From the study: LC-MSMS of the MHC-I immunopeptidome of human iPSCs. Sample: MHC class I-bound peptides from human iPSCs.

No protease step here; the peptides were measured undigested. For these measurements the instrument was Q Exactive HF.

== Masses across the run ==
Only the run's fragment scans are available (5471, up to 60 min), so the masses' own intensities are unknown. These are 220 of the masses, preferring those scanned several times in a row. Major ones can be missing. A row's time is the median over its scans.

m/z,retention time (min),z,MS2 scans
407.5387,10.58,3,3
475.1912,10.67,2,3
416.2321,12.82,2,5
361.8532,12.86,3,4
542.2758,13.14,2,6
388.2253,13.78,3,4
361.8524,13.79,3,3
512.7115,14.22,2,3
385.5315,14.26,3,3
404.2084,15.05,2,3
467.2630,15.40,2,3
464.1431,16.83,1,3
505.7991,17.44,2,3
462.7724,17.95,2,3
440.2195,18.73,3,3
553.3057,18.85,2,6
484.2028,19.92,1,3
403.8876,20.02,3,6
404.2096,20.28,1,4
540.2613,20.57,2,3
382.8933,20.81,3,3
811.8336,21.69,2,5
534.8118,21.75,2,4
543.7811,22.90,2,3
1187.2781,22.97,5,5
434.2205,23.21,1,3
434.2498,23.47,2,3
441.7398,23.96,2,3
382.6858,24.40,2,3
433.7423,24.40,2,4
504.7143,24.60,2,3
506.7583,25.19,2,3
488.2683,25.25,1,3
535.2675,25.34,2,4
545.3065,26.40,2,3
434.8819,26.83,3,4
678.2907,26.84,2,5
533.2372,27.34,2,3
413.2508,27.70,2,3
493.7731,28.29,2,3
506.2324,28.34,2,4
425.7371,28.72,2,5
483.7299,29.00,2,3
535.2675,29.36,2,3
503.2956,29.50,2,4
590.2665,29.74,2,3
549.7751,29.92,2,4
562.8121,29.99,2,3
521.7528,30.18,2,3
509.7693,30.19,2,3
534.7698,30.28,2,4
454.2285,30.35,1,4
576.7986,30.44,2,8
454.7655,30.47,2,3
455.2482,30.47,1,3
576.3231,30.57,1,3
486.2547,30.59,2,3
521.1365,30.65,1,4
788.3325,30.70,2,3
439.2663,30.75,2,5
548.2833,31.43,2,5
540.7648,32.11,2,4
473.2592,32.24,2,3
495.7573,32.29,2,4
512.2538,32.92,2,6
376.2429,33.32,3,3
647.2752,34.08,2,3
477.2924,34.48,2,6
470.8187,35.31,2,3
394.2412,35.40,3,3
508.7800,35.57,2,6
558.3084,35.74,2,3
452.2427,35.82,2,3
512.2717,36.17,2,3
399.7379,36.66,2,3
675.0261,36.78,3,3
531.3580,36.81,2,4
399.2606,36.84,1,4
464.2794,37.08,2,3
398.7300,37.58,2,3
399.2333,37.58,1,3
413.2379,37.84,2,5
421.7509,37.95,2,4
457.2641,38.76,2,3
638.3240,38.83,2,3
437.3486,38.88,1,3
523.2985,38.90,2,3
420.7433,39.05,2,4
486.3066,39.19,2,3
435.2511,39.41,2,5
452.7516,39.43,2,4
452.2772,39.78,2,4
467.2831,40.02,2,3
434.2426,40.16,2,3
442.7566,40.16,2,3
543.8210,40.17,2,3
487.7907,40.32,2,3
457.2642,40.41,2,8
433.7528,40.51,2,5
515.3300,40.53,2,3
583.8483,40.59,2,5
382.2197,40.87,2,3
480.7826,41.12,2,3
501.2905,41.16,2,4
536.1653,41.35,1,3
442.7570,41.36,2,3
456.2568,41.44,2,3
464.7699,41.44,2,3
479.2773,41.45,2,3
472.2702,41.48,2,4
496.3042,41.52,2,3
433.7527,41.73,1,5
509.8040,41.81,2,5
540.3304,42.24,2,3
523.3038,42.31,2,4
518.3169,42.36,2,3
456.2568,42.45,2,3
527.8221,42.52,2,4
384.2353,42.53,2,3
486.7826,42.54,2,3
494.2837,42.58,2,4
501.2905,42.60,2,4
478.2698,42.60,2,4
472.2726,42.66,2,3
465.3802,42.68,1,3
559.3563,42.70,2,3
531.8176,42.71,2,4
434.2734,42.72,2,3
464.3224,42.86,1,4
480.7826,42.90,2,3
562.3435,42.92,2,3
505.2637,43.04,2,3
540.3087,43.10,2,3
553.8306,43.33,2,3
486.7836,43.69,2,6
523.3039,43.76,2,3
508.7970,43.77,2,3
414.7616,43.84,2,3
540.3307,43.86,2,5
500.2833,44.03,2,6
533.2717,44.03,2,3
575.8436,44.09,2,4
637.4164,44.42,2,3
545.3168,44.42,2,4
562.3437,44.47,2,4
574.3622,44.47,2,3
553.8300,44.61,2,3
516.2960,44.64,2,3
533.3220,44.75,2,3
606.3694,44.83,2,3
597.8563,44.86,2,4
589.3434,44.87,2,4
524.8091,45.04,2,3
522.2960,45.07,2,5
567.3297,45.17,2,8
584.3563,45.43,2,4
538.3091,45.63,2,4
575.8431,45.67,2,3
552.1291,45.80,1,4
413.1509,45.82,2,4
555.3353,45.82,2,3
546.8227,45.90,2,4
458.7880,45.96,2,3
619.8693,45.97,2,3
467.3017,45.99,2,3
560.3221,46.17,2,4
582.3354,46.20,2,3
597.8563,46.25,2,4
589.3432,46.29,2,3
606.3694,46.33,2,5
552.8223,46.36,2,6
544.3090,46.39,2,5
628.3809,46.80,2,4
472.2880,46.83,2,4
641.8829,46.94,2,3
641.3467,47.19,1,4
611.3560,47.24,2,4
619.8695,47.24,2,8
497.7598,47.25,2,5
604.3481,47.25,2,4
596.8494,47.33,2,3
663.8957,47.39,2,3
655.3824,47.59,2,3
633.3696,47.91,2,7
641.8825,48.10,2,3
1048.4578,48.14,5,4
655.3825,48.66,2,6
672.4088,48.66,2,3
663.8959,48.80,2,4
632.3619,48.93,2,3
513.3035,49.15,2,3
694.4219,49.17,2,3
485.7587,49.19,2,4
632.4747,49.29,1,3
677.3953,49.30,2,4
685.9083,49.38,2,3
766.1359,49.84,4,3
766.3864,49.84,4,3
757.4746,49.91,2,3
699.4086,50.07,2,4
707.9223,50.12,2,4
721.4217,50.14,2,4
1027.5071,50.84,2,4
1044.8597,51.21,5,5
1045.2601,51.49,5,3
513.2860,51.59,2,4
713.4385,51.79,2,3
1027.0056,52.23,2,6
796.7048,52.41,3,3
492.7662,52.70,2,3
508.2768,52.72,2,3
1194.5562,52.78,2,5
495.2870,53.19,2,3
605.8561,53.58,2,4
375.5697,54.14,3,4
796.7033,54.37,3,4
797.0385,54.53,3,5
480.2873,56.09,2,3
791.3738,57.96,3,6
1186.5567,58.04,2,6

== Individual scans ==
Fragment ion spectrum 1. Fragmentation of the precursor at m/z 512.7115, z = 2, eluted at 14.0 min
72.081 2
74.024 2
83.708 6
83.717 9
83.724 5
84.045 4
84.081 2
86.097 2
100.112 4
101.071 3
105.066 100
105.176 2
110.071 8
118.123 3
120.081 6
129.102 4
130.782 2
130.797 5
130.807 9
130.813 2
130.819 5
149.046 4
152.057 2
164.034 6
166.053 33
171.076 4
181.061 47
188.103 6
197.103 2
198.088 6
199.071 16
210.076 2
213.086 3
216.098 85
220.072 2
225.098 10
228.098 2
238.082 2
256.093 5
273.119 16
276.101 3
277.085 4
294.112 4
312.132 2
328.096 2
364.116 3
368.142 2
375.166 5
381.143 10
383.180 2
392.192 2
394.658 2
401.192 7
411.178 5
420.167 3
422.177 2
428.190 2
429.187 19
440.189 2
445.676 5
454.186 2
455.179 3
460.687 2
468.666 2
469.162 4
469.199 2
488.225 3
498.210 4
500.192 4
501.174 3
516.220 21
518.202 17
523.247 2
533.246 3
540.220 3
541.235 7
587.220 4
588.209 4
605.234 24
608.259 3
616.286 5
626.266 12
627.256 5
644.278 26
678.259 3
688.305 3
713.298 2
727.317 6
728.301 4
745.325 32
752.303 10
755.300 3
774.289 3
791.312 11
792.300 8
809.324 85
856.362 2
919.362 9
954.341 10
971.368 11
What each peak is: y1 = 166.05; y2 = 294.11; y3 = 381.14; y4 = 518.20; y5 = 605.23; y6 = 752.30; y7 = 809.32; y8^2 = 469.20; b2 = 216.10; b3 = 273.12; b6 = 644.28; y2-H2O = 276.10; y2-NH3 = 277.09; y3-NH3 = 364.12; y4-H2O = 500.19; y4-NH3 = 501.17; y5-CH4SO = 541.24; y5-H2O = 587.22; y5-NH3 = 588.21; y6-CH4SO = 688.31; y6-NH3^2 = 368.14; y7-CH4SO = 745.33; y7-H2O = 791.31; y7-NH3 = 792.30; y8-NH3^2 = 460.69; b2-H2O = 198.09; b2-NH3 = 199.07; b3-NH3 = 256.09; b6-H2O = 626.27; b6-NH3 = 627.26; b7-H2O = 713.30; a2 = 188.10; a6 = 616.29; int SH-CO = 197.10; int SH = 225.10; int SHS = 312.13; int GFSH = 429.19; int SHSQ = 440.19; immonium Q-NH3 = 84.05; immonium Q = 101.07; immonium H = 110.07; immonium F = 120.08
Top candidate: SQGFSHSQM[Oxidation]
How sure: 0.99
Next best: none in contention

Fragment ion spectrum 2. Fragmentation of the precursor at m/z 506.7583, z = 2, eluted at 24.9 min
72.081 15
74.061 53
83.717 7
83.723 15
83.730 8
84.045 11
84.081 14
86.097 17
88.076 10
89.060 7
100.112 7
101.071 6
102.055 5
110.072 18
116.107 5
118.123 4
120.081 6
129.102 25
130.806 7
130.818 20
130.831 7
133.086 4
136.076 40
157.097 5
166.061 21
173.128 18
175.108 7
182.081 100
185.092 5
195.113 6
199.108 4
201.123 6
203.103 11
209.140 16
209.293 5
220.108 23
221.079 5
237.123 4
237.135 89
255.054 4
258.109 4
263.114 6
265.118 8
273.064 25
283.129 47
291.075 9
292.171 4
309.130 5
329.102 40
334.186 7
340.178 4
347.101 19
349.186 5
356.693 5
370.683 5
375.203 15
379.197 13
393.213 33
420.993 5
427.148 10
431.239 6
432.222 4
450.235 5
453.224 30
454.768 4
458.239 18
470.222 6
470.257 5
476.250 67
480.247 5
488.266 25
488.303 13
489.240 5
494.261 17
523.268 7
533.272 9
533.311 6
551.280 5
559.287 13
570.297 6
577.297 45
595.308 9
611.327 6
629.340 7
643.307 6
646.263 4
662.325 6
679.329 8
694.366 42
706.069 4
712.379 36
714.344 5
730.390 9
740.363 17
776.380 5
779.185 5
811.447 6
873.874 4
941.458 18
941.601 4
What each peak is: y1 = 182.08; y2 = 283.13; y6 = 679.33; y7 = 776.38; b2 = 237.14; b3 = 334.19; b4 = 431.24; b6 = 629.34; b7 = 730.39; y2-H2O = 265.12; b6-H2O = 611.33; b7-H2O = 712.38; b7-H2O^2 = 356.69; a2 = 209.14; int PPPT = 393.21; int PPPTT = 494.26; int PPPTTT = 595.31; immonium V = 72.08; immonium T = 74.06; immonium H = 110.07; immonium Y = 136.08
Top candidate: VHPPPTTTY
How sure: 0.99
Next best: none in contention

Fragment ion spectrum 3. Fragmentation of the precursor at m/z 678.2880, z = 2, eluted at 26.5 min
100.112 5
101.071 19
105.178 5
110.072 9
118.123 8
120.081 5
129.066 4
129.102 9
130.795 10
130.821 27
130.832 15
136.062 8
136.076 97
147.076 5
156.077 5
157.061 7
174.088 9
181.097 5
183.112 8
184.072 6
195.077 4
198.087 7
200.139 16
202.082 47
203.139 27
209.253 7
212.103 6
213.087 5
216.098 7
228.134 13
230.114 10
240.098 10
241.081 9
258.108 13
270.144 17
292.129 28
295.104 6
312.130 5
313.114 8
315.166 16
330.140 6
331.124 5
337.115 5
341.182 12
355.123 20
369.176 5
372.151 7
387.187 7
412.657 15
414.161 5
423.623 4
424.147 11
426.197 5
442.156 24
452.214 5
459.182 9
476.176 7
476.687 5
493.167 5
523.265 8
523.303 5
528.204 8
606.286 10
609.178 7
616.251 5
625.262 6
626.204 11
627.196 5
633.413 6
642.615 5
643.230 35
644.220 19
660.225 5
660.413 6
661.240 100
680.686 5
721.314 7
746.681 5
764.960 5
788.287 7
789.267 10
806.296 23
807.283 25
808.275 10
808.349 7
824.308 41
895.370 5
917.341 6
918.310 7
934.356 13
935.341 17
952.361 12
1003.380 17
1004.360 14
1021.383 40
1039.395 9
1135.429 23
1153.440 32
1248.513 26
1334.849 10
What each peak is: y2 = 203.14; b2 = 258.11; b3 = 372.15; b4 = 459.18; b6 = 661.24; b7 = 824.31; b8 = 952.36; b9 = 1039.40; b10 = 1153.44; y4-NH3 = 387.19; b2-H2O = 240.10; b2-NH3 = 241.08; b3-NH3 = 355.12; b4-NH3 = 442.16; b5-H2O = 528.20; b6-H2O = 643.23; b6-NH3 = 644.22; b7-H2O = 806.30; b7-NH3 = 807.28; b8-H2O = 934.36; b8-NH3 = 935.34; b9-H2O = 1021.38; b10-H2O = 1135.43; b11-H2O = 1248.51; a1 = 101.07; a2 = 230.11; int NS-CO = 174.09; int NS-H2O = 184.07; int QS-H2O = 198.09; int NL-CO = 200.14; int NS = 202.08; int QS = 216.10; int NL = 228.13; int YQ = 292.13; int QSN-H2O = 312.13; int ENS-H2O = 313.11; int SNL = 315.17; int QSN = 330.14; int ENS = 331.12; immonium Y = 136.08
Top candidate: QENSSDYQSNLA
How sure: 0.99
Next best: none in contention

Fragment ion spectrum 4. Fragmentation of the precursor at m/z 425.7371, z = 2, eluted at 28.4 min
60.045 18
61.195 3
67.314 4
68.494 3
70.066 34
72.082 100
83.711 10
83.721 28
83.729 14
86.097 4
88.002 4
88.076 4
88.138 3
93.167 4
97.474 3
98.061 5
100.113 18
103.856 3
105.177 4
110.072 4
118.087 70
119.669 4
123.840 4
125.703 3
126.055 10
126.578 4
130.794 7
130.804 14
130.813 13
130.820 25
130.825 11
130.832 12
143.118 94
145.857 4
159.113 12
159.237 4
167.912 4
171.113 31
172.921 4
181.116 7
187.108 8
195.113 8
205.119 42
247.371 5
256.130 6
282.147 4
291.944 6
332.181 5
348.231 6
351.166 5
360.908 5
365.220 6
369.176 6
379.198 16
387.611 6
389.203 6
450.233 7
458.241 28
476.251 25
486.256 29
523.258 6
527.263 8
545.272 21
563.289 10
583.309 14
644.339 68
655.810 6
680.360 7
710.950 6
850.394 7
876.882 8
What each peak is: y1 = 118.09; y2 = 205.12; y4 = 389.20; y5 = 486.26; y6 = 583.31; y7 = 680.36; b2 = 171.11; b4 = 365.22; y2-H2O = 187.11; a2 = 143.12; int PP = 195.11; int PPS = 282.15; int PPSS = 369.18; int PPPS = 379.20; int PPPPS = 476.25; immonium S = 60.05; immonium P = 70.07; immonium V = 72.08
Top candidate: AVPPPPSSV
How sure: 0.99
Next best: none in contention

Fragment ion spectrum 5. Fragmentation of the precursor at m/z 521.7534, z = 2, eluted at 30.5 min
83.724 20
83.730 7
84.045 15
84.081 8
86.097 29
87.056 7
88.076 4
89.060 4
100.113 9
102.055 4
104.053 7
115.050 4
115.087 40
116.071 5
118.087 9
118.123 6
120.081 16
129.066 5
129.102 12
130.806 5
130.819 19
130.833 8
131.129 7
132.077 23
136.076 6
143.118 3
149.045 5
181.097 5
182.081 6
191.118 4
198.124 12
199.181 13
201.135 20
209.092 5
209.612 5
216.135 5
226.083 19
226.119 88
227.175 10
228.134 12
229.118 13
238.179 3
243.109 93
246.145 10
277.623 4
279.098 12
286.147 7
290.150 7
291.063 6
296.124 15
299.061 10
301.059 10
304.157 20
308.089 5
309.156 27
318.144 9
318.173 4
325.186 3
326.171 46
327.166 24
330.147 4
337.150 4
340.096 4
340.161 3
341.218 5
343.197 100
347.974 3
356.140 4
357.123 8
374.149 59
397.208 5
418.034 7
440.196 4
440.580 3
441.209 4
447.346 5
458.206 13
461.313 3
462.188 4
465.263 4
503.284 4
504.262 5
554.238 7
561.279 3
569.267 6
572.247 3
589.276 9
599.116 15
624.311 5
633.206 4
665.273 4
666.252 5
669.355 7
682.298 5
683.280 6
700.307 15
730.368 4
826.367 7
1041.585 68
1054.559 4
What each peak is: y1 = 118.09; y2 = 246.15; y3 = 343.20; y6 = 669.36; b2 = 243.11; b3 = 374.15; b5 = 572.25; b6 = 700.31; y2-H2O = 228.13; y2-NH3 = 229.12; y3-H2O = 325.19; y3-NH3 = 326.17; b2-NH3 = 226.08; b3-H2O = 356.14; b3-NH3 = 357.12; b5-H2O = 554.24; b6-H2O = 682.30; b6-NH3 = 683.28; a1 = 87.06; int PTQ-H2O = 309.16; int PTQ = 327.17; int MPT = 330.15; int QMPT = 458.21; immonium Q-NH3 = 84.05; immonium M = 104.05
Top candidate: NQMPTQPQV
How sure: 0.99
Next best: none in contention

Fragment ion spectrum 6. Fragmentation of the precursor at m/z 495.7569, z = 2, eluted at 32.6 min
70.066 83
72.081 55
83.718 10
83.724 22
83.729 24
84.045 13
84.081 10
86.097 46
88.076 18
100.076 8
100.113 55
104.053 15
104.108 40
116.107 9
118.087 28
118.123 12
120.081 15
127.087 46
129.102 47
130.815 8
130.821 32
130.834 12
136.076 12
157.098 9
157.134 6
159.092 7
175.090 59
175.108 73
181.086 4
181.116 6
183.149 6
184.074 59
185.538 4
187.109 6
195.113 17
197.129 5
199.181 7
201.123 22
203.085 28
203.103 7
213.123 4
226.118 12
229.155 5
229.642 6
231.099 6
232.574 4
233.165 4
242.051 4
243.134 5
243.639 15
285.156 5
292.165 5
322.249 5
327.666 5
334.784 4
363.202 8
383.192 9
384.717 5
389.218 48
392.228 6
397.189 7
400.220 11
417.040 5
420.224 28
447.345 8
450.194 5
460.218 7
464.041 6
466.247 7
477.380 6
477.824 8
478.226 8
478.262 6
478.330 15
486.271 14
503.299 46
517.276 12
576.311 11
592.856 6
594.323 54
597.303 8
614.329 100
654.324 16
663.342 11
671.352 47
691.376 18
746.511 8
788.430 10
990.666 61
What each peak is: y1 = 118.09; y2 = 175.11; y4 = 400.22; y6 = 594.32; y7 = 691.38; y8 = 788.43; b2 = 203.09; b4 = 397.19; y1-H2O = 100.08; y2-H2O = 157.10; y3-H2O = 285.16; y4-NH3 = 383.19; a2 = 175.09; int PPP = 292.17; int PPPP = 389.22; int PPPQ = 420.22; int PPPPP = 486.27; int PPPPQ = 517.28; int PPPPPQ = 614.33; immonium P = 70.07; immonium V = 72.08; immonium Q-NH3 = 84.05; immonium M = 104.05
Top candidate: AMPPPPPQGV
How sure: 0.99
Next best: none in contention

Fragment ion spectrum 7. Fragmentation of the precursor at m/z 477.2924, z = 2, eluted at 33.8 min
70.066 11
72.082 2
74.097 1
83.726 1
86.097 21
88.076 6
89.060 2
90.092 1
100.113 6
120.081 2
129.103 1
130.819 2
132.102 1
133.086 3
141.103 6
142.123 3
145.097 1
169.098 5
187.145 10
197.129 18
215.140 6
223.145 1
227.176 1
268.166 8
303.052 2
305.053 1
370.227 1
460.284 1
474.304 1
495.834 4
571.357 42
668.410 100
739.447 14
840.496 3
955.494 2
What each peak is: y1 = 132.10; y4 = 474.30; y5 = 571.36; y6 = 668.41; y7 = 739.45; y7^2 = 370.23; y8 = 840.50; b2 = 215.14; b2-H2O = 197.13; b3-H2O = 268.17; a2 = 187.15; int AP-CO = 141.10; int AP = 169.10; immonium P = 70.07; immonium V = 72.08; immonium L/I = 86.10
Top candidate: ITAPPSRVL
How sure: 0.99
Next best: none in contention

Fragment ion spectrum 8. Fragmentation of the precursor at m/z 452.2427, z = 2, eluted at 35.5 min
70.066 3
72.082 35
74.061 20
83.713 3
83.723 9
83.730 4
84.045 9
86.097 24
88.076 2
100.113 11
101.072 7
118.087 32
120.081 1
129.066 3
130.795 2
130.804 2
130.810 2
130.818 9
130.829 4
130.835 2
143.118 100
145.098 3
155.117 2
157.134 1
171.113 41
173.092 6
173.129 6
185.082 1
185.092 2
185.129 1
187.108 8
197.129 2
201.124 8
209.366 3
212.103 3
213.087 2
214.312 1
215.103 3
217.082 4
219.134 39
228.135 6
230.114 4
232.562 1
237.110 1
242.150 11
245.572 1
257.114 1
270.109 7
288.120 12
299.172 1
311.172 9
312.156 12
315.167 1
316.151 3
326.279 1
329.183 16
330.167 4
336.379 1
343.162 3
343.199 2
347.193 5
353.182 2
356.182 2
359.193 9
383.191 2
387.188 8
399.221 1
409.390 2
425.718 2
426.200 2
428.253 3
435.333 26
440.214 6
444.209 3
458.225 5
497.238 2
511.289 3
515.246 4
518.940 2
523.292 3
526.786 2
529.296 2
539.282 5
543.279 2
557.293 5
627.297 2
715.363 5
What each peak is: y1 = 118.09; y2 = 219.13; y3 = 347.19; b2 = 171.11; b3 = 242.15; b4 = 343.20; b5 = 458.23; b6 = 557.29; y2-H2O = 201.12; y3-H2O = 329.18; y3-NH3 = 330.17; y4-H2O = 428.25; y5-H2O = 543.28; y7-H2O = 715.36; b5-H2O = 440.21; b6-H2O = 539.28; a2 = 143.12; a6 = 529.30; int AT-CO = 145.10; int LA-CO = 157.13; int AT = 173.09; int LA = 185.13; int DV-CO = 187.11; int QT-H2O = 212.10; int DV = 215.10; int TD = 217.08; int VQ = 228.14; int QT = 230.11; int ATD-H2O = 270.11; int ATD = 288.12; int TDV = 316.15; int DVQ = 343.16; int ATDV = 387.19; int TDVQ = 444.21; immonium V = 72.08; immonium T = 74.06; immonium Q-NH3 = 84.05; immonium L/I = 86.10; immonium Q = 101.07
Top candidate: GLATDVQTV
How sure: 0.99
Next best: none in contention

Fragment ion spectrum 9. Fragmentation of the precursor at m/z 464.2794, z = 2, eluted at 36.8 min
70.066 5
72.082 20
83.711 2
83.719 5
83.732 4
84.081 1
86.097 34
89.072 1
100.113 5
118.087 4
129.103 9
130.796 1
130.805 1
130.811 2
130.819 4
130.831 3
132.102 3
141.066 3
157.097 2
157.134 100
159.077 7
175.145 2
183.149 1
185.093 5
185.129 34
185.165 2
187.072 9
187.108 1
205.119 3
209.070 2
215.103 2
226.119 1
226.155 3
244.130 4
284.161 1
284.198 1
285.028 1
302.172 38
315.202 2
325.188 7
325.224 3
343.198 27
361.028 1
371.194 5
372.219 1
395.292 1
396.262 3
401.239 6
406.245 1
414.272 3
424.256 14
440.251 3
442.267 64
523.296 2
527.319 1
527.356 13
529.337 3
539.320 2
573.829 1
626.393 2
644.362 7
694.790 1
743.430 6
What each peak is: y1 = 118.09; y2 = 205.12; y3 = 302.17; y4 = 401.24; y5 = 529.34; y6 = 644.36; y7 = 743.43; y7^2 = 372.22; b2 = 185.13; b3 = 284.20; b5 = 527.32; b6 = 626.39; y2-H2O = 187.11; y3-H2O = 284.16; a2 = 157.13; int PS-CO = 157.10; int PS = 185.09; int VD = 215.10; int DK = 244.13; int KVP = 325.22; int VDK = 343.20; int DKVP = 440.25; int VDKV = 442.27; immonium P = 70.07; immonium V = 72.08; immonium K-NH3 = 84.08; immonium L/I = 86.10
Top candidate: AIVDKVPSV
How sure: 0.99
Next best: none in contention

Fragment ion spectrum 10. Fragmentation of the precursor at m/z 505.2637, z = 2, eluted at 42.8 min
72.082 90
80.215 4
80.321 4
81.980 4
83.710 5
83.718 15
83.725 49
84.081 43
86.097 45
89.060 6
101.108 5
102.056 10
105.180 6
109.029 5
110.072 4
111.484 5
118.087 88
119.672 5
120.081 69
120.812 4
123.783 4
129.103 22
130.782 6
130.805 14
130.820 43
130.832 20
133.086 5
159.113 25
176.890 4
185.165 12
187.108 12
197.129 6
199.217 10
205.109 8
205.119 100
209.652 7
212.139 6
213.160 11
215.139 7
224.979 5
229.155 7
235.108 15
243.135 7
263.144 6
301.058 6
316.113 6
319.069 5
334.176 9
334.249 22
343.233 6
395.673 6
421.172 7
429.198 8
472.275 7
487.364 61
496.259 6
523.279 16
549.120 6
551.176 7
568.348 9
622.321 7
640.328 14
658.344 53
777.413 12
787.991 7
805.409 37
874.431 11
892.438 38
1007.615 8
What each peak is: y1 = 118.09; y2 = 205.12; b3 = 343.23; b4 = 472.28; b6 = 658.34; b7 = 805.41; b8 = 892.44; y2-H2O = 187.11; y3-H2O = 334.18; b2-H2O = 212.14; b6-H2O = 640.33; b8-H2O = 874.43; a1 = 101.11; a7 = 777.41; p-H2O^2 = 496.26; int TL-H2O = 197.13; int TL = 215.14; int FS = 235.11; int LE = 243.14; int EGE = 316.11; int GEFS = 421.17; int LEGE = 429.20; immonium V = 72.08; immonium K-NH3 = 84.08; immonium L/I = 86.10; immonium E = 102.06; immonium F = 120.08
Top candidate: KTLEGEFSV
How sure: 0.99
Next best: none in contention

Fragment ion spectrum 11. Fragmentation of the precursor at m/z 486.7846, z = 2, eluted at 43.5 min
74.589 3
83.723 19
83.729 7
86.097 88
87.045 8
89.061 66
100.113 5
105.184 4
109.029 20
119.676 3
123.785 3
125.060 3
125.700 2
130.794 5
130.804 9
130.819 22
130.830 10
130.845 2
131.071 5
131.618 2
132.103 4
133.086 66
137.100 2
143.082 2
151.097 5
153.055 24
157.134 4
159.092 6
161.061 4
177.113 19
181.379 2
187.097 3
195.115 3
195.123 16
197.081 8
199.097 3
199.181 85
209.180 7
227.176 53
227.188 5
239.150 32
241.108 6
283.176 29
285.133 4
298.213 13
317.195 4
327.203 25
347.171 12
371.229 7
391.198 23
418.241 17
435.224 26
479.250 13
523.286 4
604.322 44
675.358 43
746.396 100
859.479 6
What each peak is: y3 = 317.20; y4 = 418.24; y5 = 604.32; y6 = 675.36; y7 = 746.40; y8 = 859.48; b2 = 227.18; b3 = 298.21; a2 = 199.18; int AA = 143.08; immonium L/I = 86.10; immonium W = 159.09
Top candidate: LLAAWTARA
How sure: 0.99
Next best: none in contention

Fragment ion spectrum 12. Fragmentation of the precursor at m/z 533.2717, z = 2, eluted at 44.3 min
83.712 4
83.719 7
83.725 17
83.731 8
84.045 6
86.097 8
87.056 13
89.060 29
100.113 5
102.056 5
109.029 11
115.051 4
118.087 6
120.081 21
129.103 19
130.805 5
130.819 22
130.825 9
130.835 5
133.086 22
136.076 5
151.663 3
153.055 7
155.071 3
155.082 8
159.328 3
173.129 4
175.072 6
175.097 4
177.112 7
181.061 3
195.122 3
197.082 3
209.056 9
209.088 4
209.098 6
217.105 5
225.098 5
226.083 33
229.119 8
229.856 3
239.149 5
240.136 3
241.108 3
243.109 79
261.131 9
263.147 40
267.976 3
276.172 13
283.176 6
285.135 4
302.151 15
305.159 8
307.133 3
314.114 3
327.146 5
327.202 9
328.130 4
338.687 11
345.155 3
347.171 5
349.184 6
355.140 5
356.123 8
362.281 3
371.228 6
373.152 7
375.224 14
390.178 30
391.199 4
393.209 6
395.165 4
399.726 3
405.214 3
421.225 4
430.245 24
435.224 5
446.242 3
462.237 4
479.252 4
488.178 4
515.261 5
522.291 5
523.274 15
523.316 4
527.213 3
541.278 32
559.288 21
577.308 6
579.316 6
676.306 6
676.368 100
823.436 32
What each peak is: y1 = 118.09; y3 = 375.22; y4 = 522.29; y5 = 579.32; y6 = 676.37; y6^2 = 338.69; y7 = 823.44; b2 = 243.11; b3 = 390.18; y2-H2O = 229.12; b2-H2O = 225.10; b2-NH3 = 226.08; b3-NH3 = 373.15; a1 = 87.06; int FPG = 302.15; int FKE = 405.21; int PGFK = 430.25; int GFKE = 462.24; int PGFKE = 559.29; immonium E-H2O = 84.05; immonium E = 102.06; immonium F = 120.08
Top candidate: NQFPGFKEV
How sure: 0.99
Next best: none in contention

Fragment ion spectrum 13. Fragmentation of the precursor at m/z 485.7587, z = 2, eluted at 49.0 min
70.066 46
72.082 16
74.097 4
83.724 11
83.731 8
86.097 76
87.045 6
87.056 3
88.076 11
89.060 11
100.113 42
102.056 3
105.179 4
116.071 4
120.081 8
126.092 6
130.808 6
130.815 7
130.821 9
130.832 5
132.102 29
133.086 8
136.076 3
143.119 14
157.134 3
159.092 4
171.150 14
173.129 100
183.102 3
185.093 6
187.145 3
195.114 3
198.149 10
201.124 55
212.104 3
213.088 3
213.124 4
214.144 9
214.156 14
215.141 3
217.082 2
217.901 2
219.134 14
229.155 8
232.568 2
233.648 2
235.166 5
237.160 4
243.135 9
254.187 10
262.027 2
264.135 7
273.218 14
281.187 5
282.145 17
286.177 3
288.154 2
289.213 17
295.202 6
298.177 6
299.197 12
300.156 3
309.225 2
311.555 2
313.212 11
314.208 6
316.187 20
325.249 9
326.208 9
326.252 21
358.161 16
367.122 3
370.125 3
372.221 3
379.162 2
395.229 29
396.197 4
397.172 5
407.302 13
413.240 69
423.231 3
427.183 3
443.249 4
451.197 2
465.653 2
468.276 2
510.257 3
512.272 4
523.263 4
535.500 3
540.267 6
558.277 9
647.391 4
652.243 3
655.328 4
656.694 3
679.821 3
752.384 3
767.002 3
What each peak is: y1 = 132.10; y2 = 219.13; y3 = 316.19; y4 = 413.24; b2 = 201.12; b3 = 314.21; b4 = 443.25; b5 = 558.28; b6 = 655.33; b7 = 752.38; y3-H2O = 298.18; y4-H2O = 395.23; y5-H2O = 510.26; b5-H2O = 540.27; a2 = 173.13; int PS = 185.09; int PP = 195.11; int DP = 213.09; int LE-CO = 215.14; int LE = 243.14; int PPS-H2O = 264.14; int PPS = 282.15; int LED = 358.16; int DPPS = 397.17; immonium P = 70.07; immonium L/I = 86.10; immonium E = 102.06
Top candidate: SILEDPPSI
How sure: 0.99
Next best: none in contention

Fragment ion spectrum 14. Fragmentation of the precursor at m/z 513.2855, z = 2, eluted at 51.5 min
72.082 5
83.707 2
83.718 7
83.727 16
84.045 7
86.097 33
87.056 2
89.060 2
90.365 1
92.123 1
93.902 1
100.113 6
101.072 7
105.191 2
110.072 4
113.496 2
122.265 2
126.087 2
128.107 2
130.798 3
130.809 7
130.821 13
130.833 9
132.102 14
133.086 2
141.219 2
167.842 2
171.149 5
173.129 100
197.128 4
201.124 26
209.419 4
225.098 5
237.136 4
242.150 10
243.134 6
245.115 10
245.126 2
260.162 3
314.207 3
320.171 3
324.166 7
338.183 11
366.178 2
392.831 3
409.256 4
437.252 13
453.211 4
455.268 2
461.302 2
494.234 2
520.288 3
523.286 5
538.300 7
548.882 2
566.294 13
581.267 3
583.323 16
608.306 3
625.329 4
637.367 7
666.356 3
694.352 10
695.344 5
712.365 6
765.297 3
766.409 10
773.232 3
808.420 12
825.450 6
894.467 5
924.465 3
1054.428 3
What each peak is: y1 = 132.10; y2 = 260.16; y5 = 625.33; y6 = 712.37; y7 = 825.45; b2 = 201.12; b3 = 314.21; b5 = 538.30; b6 = 637.37; b7 = 766.41; b8 = 894.47; y2-H2O = 242.15; y2-NH3 = 243.13; y5-NH3 = 608.31; y6-H2O = 694.35; y6-NH3 = 695.34; y7-NH3 = 808.42; b5-H2O = 520.29; a2 = 173.13; int SH = 225.10; int HV = 237.14; int LSH-H2O = 320.17; int SHV = 324.17; int LSH = 338.18; int HVE = 366.18; int LSHV = 437.25; int SHVE = 453.21; int HVEQ = 494.23; immonium V = 72.08; immonium E-H2O = 84.05; immonium L/I = 86.10; immonium Q = 101.07; immonium H = 110.07
Top candidate: SLLSHVEQL
How sure: 0.99
Next best: none in contention

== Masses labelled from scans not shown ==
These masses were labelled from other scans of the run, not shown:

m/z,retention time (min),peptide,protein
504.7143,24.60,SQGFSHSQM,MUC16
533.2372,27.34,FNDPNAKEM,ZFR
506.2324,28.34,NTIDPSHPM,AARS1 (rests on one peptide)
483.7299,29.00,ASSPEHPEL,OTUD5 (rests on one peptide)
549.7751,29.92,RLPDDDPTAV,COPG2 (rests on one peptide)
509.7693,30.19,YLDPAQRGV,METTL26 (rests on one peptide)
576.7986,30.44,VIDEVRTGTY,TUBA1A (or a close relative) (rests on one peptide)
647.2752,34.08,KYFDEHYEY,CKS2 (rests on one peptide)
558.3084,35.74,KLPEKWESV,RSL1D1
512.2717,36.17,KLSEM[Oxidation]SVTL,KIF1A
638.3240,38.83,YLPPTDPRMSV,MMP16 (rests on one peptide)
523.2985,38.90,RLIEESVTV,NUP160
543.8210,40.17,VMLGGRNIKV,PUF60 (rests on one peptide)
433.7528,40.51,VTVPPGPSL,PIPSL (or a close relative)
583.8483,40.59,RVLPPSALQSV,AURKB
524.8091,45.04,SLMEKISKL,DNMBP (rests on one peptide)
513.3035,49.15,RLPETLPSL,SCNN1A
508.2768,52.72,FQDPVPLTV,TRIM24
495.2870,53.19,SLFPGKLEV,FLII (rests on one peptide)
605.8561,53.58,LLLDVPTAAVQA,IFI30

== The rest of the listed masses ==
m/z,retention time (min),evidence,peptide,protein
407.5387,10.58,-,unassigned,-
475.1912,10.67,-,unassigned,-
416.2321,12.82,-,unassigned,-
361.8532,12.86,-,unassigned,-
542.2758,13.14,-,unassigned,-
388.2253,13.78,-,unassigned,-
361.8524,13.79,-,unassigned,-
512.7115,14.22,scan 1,SQGFSHSQM[Oxidation],MUC16
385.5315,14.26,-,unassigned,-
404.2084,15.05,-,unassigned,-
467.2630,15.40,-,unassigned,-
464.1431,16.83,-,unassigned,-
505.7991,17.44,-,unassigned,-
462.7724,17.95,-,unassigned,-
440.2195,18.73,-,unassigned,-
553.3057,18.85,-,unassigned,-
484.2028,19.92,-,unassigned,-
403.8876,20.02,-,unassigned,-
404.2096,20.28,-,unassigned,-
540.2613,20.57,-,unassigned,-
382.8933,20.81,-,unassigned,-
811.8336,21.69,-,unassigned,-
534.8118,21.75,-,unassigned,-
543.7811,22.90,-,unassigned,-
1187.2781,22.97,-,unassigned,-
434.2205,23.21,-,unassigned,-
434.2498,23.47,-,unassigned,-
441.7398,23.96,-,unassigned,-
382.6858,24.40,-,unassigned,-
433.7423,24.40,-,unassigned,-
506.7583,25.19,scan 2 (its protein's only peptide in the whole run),VHPPPTTTY,PIGT (rests on one peptide)
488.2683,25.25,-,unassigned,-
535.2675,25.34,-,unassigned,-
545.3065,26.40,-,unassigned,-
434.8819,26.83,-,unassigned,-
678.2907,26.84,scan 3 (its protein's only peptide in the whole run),QENSSDYQSNLA,HNRNPH2 (rests on one peptide)
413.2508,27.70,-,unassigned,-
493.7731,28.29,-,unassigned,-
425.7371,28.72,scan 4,AVPPPPSSV,IGF2BP1
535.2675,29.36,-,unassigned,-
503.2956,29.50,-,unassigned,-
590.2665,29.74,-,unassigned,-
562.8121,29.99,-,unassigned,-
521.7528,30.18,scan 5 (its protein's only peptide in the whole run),NQMPTQPQV,EP300 (rests on one peptide)
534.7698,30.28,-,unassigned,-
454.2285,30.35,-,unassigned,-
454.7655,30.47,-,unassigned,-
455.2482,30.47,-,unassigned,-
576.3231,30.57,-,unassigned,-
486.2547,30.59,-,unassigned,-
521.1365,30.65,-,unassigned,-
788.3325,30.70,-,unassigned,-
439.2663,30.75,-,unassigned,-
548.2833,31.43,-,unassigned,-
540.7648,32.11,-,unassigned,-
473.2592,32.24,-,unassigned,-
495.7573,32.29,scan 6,AMPPPPPQGV,RAD21
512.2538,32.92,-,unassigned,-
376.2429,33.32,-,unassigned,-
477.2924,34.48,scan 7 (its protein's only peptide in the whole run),ITAPPSRVL,SCD (rests on one peptide)
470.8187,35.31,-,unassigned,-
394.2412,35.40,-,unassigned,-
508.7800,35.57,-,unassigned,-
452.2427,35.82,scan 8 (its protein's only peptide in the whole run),GLATDVQTV,PSMB3 (rests on one peptide)
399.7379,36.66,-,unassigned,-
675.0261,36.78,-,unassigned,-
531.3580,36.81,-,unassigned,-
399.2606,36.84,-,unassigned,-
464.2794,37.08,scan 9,AIVDKVPSV,COPG1
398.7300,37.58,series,"probably a PEG-type polymer or detergent, one of a series 44.026 Da apart in neutral mass",-
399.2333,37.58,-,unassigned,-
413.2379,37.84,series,"probably a PEG-type polymer or detergent, one of a series 44.026 Da apart in neutral mass",-
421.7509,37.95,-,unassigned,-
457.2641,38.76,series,"probably a PEG-type polymer or detergent, one of a series 44.026 Da apart in neutral mass",-
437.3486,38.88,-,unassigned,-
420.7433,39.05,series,"probably a PEG-type polymer or detergent, one of a series 44.026 Da apart in neutral mass",-
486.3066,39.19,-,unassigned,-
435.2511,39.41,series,"probably a PEG-type polymer or detergent, one of a series 44.026 Da apart in neutral mass",-
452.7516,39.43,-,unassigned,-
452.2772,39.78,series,"probably a PEG-type polymer or detergent, one of a series 44.026 Da apart in neutral mass",-
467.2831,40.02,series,"probably a PEG-type polymer or detergent, one of a series 44.026 Da apart in neutral mass",-
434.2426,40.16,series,"probably a PEG-type polymer or detergent, one of a series 44.026 Da apart in neutral mass",-
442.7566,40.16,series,"probably a PEG-type polymer or detergent, one of a series 44.026 Da apart in neutral mass",-
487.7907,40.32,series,"probably a PEG-type polymer or detergent, one of a series 44.026 Da apart in neutral mass",-
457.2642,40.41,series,"probably a PEG-type polymer or detergent, one of a series 44.026 Da apart in neutral mass",-
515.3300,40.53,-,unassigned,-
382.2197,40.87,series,"probably a PEG-type polymer or detergent, one of a series 44.026 Da apart in neutral mass",-
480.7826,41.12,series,"probably a PEG-type polymer or detergent, one of a series 44.026 Da apart in neutral mass",-
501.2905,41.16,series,"probably a PEG-type polymer or detergent, one of a series 44.026 Da apart in neutral mass",-
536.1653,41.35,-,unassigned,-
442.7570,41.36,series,"probably a PEG-type polymer or detergent, one of a series 44.026 Da apart in neutral mass",-
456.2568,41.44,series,"probably a PEG-type polymer or detergent, one of a series 44.026 Da apart in neutral mass",-
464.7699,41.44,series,"probably a PEG-type polymer or detergent, one of a series 44.026 Da apart in neutral mass",-
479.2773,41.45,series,"probably a PEG-type polymer or detergent, one of a series 44.026 Da apart in neutral mass",-
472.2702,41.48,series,"probably a PEG-type polymer or detergent, one of a series 44.026 Da apart in neutral mass",-
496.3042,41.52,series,"probably a PEG-type polymer or detergent, one of a series 44.026 Da apart in neutral mass",-
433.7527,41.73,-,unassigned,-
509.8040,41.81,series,"probably a PEG-type polymer or detergent, one of a series 44.026 Da apart in neutral mass",-
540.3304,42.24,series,"probably a PEG-type polymer or detergent, one of a series 44.026 Da apart in neutral mass",-
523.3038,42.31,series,"probably a PEG-type polymer or detergent, one of a series 44.026 Da apart in neutral mass",-
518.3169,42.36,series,"probably a PEG-type polymer or detergent, one of a series 44.026 Da apart in neutral mass",-
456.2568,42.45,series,"probably a PEG-type polymer or detergent, one of a series 44.026 Da apart in neutral mass",-
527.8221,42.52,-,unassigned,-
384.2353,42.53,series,"probably a PEG-type polymer or detergent, one of a series 44.026 Da apart in neutral mass",-
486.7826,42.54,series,"probably a PEG-type polymer or detergent, one of a series 44.026 Da apart in neutral mass",-
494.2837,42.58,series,"probably a PEG-type polymer or detergent, one of a series 44.026 Da apart in neutral mass",-
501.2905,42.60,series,"probably a PEG-type polymer or detergent, one of a series 44.026 Da apart in neutral mass",-
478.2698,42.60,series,"probably a PEG-type polymer or detergent, one of a series 44.026 Da apart in neutral mass",-
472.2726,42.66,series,"probably a PEG-type polymer or detergent, one of a series 44.026 Da apart in neutral mass",-
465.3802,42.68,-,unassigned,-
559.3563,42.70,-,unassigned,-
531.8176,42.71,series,"probably a PEG-type polymer or detergent, one of a series 44.026 Da apart in neutral mass",-
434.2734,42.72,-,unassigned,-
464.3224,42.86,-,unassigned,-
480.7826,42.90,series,"probably a PEG-type polymer or detergent, one of a series 44.026 Da apart in neutral mass",-
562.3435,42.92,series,"probably a PEG-type polymer or detergent, one of a series 44.026 Da apart in neutral mass",-
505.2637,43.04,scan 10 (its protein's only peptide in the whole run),KTLEGEFSV,YY1 (or a close relative) (rests on one peptide)
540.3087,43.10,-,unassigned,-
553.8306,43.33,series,"probably a PEG-type polymer or detergent, one of a series 44.026 Da apart in neutral mass",-
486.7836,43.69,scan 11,LLAAWTARA,APP
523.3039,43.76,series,"probably a PEG-type polymer or detergent, one of a series 44.026 Da apart in neutral mass",-
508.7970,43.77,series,"probably a PEG-type polymer or detergent, one of a series 44.026 Da apart in neutral mass",-
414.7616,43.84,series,"probably a PEG-type polymer or detergent, one of a series 44.026 Da apart in neutral mass",-
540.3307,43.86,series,"probably a PEG-type polymer or detergent, one of a series 44.026 Da apart in neutral mass",-
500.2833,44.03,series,"probably a PEG-type polymer or detergent, one of a series 44.026 Da apart in neutral mass",-
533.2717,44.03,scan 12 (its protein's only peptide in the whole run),NQFPGFKEV,SNRPA (or a close relative) (rests on one peptide)
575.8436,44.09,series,"probably a PEG-type polymer or detergent, one of a series 44.026 Da apart in neutral mass",-
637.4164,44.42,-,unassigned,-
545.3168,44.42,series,"probably a PEG-type polymer or detergent, one of a series 44.026 Da apart in neutral mass",-
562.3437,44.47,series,"probably a PEG-type polymer or detergent, one of a series 44.026 Da apart in neutral mass",-
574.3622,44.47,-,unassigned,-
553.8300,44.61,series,"probably a PEG-type polymer or detergent, one of a series 44.026 Da apart in neutral mass",-
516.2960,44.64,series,"probably a PEG-type polymer or detergent, one of a series 44.026 Da apart in neutral mass",-
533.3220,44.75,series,"probably a PEG-type polymer or detergent, one of a series 44.026 Da apart in neutral mass",-
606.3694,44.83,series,"probably a PEG-type polymer or detergent, one of a series 44.026 Da apart in neutral mass",-
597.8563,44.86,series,"probably a PEG-type polymer or detergent, one of a series 44.026 Da apart in neutral mass",-
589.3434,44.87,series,"probably a PEG-type polymer or detergent, one of a series 44.026 Da apart in neutral mass",-
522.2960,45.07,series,"probably a PEG-type polymer or detergent, one of a series 44.026 Da apart in neutral mass",-
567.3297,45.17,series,"probably a PEG-type polymer or detergent, one of a series 44.026 Da apart in neutral mass",-
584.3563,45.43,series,"probably a PEG-type polymer or detergent, one of a series 44.026 Da apart in neutral mass",-
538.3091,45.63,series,"probably a PEG-type polymer or detergent, one of a series 44.026 Da apart in neutral mass",-
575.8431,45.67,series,"probably a PEG-type polymer or detergent, one of a series 44.026 Da apart in neutral mass",-
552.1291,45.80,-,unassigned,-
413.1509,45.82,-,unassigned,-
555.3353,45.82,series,"probably a PEG-type polymer or detergent, one of a series 44.026 Da apart in neutral mass",-
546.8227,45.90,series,"probably a PEG-type polymer or detergent, one of a series 44.026 Da apart in neutral mass",-
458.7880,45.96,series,"probably a PEG-type polymer or detergent, one of a series 44.026 Da apart in neutral mass",-
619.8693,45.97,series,"probably a PEG-type polymer or detergent, one of a series 44.026 Da apart in neutral mass",-
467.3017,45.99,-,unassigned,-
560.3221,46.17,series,"probably a PEG-type polymer or detergent, one of a series 44.026 Da apart in neutral mass",-
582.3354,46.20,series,"probably a PEG-type polymer or detergent, one of a series 44.026 Da apart in neutral mass",-
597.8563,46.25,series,"probably a PEG-type polymer or detergent, one of a series 44.026 Da apart in neutral mass",-
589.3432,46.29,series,"probably a PEG-type polymer or detergent, one of a series 44.026 Da apart in neutral mass",-
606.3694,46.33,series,"probably a PEG-type polymer or detergent, one of a series 44.026 Da apart in neutral mass",-
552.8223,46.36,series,"probably a PEG-type polymer or detergent, one of a series 44.026 Da apart in neutral mass",-
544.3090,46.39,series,"probably a PEG-type polymer or detergent, one of a series 44.026 Da apart in neutral mass",-
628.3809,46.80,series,"probably a PEG-type polymer or detergent, one of a series 44.026 Da apart in neutral mass",-
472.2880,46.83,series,"probably a PEG-type polymer or detergent, one of a series 44.026 Da apart in neutral mass",-
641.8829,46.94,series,"probably a PEG-type polymer or detergent, one of a series 44.026 Da apart in neutral mass",-
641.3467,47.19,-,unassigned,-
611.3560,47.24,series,"probably a PEG-type polymer or detergent, one of a series 44.026 Da apart in neutral mass",-
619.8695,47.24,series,"probably a PEG-type polymer or detergent, one of a series 44.026 Da apart in neutral mass",-
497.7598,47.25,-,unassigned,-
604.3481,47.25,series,"probably a PEG-type polymer or detergent, one of a series 44.026 Da apart in neutral mass",-
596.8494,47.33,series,"probably a PEG-type polymer or detergent, one of a series 44.026 Da apart in neutral mass",-
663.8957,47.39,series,"probably a PEG-type polymer or detergent, one of a series 44.026 Da apart in neutral mass",-
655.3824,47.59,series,"probably a PEG-type polymer or detergent, one of a series 44.026 Da apart in neutral mass",-
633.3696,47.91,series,"probably a PEG-type polymer or detergent, one of a series 44.026 Da apart in neutral mass",-
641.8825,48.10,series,"probably a PEG-type polymer or detergent, one of a series 44.026 Da apart in neutral mass",-
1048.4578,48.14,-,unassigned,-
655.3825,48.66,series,"probably a PEG-type polymer or detergent, one of a series 44.026 Da apart in neutral mass",-
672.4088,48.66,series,"probably a PEG-type polymer or detergent, one of a series 44.026 Da apart in neutral mass",-
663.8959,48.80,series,"probably a PEG-type polymer or detergent, one of a series 44.026 Da apart in neutral mass",-
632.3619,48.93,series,"probably a PEG-type polymer or detergent, one of a series 44.026 Da apart in neutral mass",-
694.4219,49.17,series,"probably a PEG-type polymer or detergent, one of a series 44.026 Da apart in neutral mass",-
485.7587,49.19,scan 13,SILEDPPSI,INTS13
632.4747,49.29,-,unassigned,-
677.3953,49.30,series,"probably a PEG-type polymer or detergent, one of a series 44.026 Da apart in neutral mass",-
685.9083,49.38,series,"probably a PEG-type polymer or detergent, one of a series 44.026 Da apart in neutral mass",-
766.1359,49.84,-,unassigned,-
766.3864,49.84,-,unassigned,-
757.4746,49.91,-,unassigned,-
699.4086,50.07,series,"probably a PEG-type polymer or detergent, one of a series 44.026 Da apart in neutral mass",-
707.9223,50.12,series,"probably a PEG-type polymer or detergent, one of a series 44.026 Da apart in neutral mass",-
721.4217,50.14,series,"probably a PEG-type polymer or detergent, one of a series 44.026 Da apart in neutral mass",-
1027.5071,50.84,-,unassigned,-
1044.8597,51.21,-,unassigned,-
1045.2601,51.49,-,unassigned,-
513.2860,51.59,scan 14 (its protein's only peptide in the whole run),SLLSHVEQL,MAD2L2 (rests on one peptide)
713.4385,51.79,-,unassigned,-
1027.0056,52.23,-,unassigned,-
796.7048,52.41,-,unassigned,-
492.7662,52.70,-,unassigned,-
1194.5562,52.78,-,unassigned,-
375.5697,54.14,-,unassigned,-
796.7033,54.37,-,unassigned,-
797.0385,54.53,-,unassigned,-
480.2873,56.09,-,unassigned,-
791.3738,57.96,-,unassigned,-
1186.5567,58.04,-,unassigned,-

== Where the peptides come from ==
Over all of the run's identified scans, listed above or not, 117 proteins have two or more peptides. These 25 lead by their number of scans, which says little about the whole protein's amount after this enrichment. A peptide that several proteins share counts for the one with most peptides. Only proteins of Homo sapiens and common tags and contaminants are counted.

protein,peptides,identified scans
"Keratin, type I cytoskeletal 10 (KRT10, P13645), a common contaminant",16,19
"Keratin, type II cytoskeletal 1 (KRT1, P04264), a common contaminant",13,18
"Mucin-16 (MUC16, Q8WXI7)",4,14
"Keratin, type I cytoskeletal 9 (KRT9, P35527), a common contaminant",8,10
"Aurora kinase B (AURKB, Q96GD4)",2,10
"Nuclear pore complex protein Nup160 (NUP160, Q12769)",5,8
"HLA class I histocompatibility antigen, B alpha chain (HLA-B, P01889)",5,8
"Gamma-interferon-inducible lysosomal thiol reductase (IFI30, P13284)",3,8
"Double-strand-break repair protein rad21 homolog (RAD21, O60216)",2,8
"Immunoglobulin G-binding protein A (spa, P38507, Staphylococcus aureus), a common contaminant",5,7
"Heat shock protein HSP 90-beta (HSP90AB1, P08238) (or a close relative)",6,6
"Insulin-like growth factor 2 mRNA-binding protein 1 (IGF2BP1, Q9NZI8)",2,6
"TAR DNA-binding protein 43 (TARDBP, Q13148)",2,6
"Kinesin-like protein KIF1A (KIF1A, Q12756)",4,5
"Ran GTPase-activating protein 1 (RANGAP1, P46060)",3,5
"Coatomer subunit gamma-1 (COPG1, Q9Y678)",3,5
"Eukaryotic translation initiation factor 3 subunit E (EIF3E, P60228)",3,5
"Small ribosomal subunit protein eS17 (RPS17, P08708)",2,5
"Transcription intermediary factor 1-alpha (TRIM24, O15164)",2,5
"Putative PIP5K1A and PSMD4-like protein (PIPSL, A2A3N6) (or a close relative)",2,5
"Epithelial sodium channel subunit alpha (SCNN1A, P37088)",2,5
"Zinc finger RNA-binding protein (ZFR, Q96KR1)",2,5
"Eukaryotic translation initiation factor 3 subunit H (EIF3H, O15372)",4,4
"Keratin, type II cytoskeletal 2 epidermal (KRT2, P35908), a common contaminant",4,4
"Serine protease 1 (PRSS1, P00760, Bos taurus), a common contaminant",4,4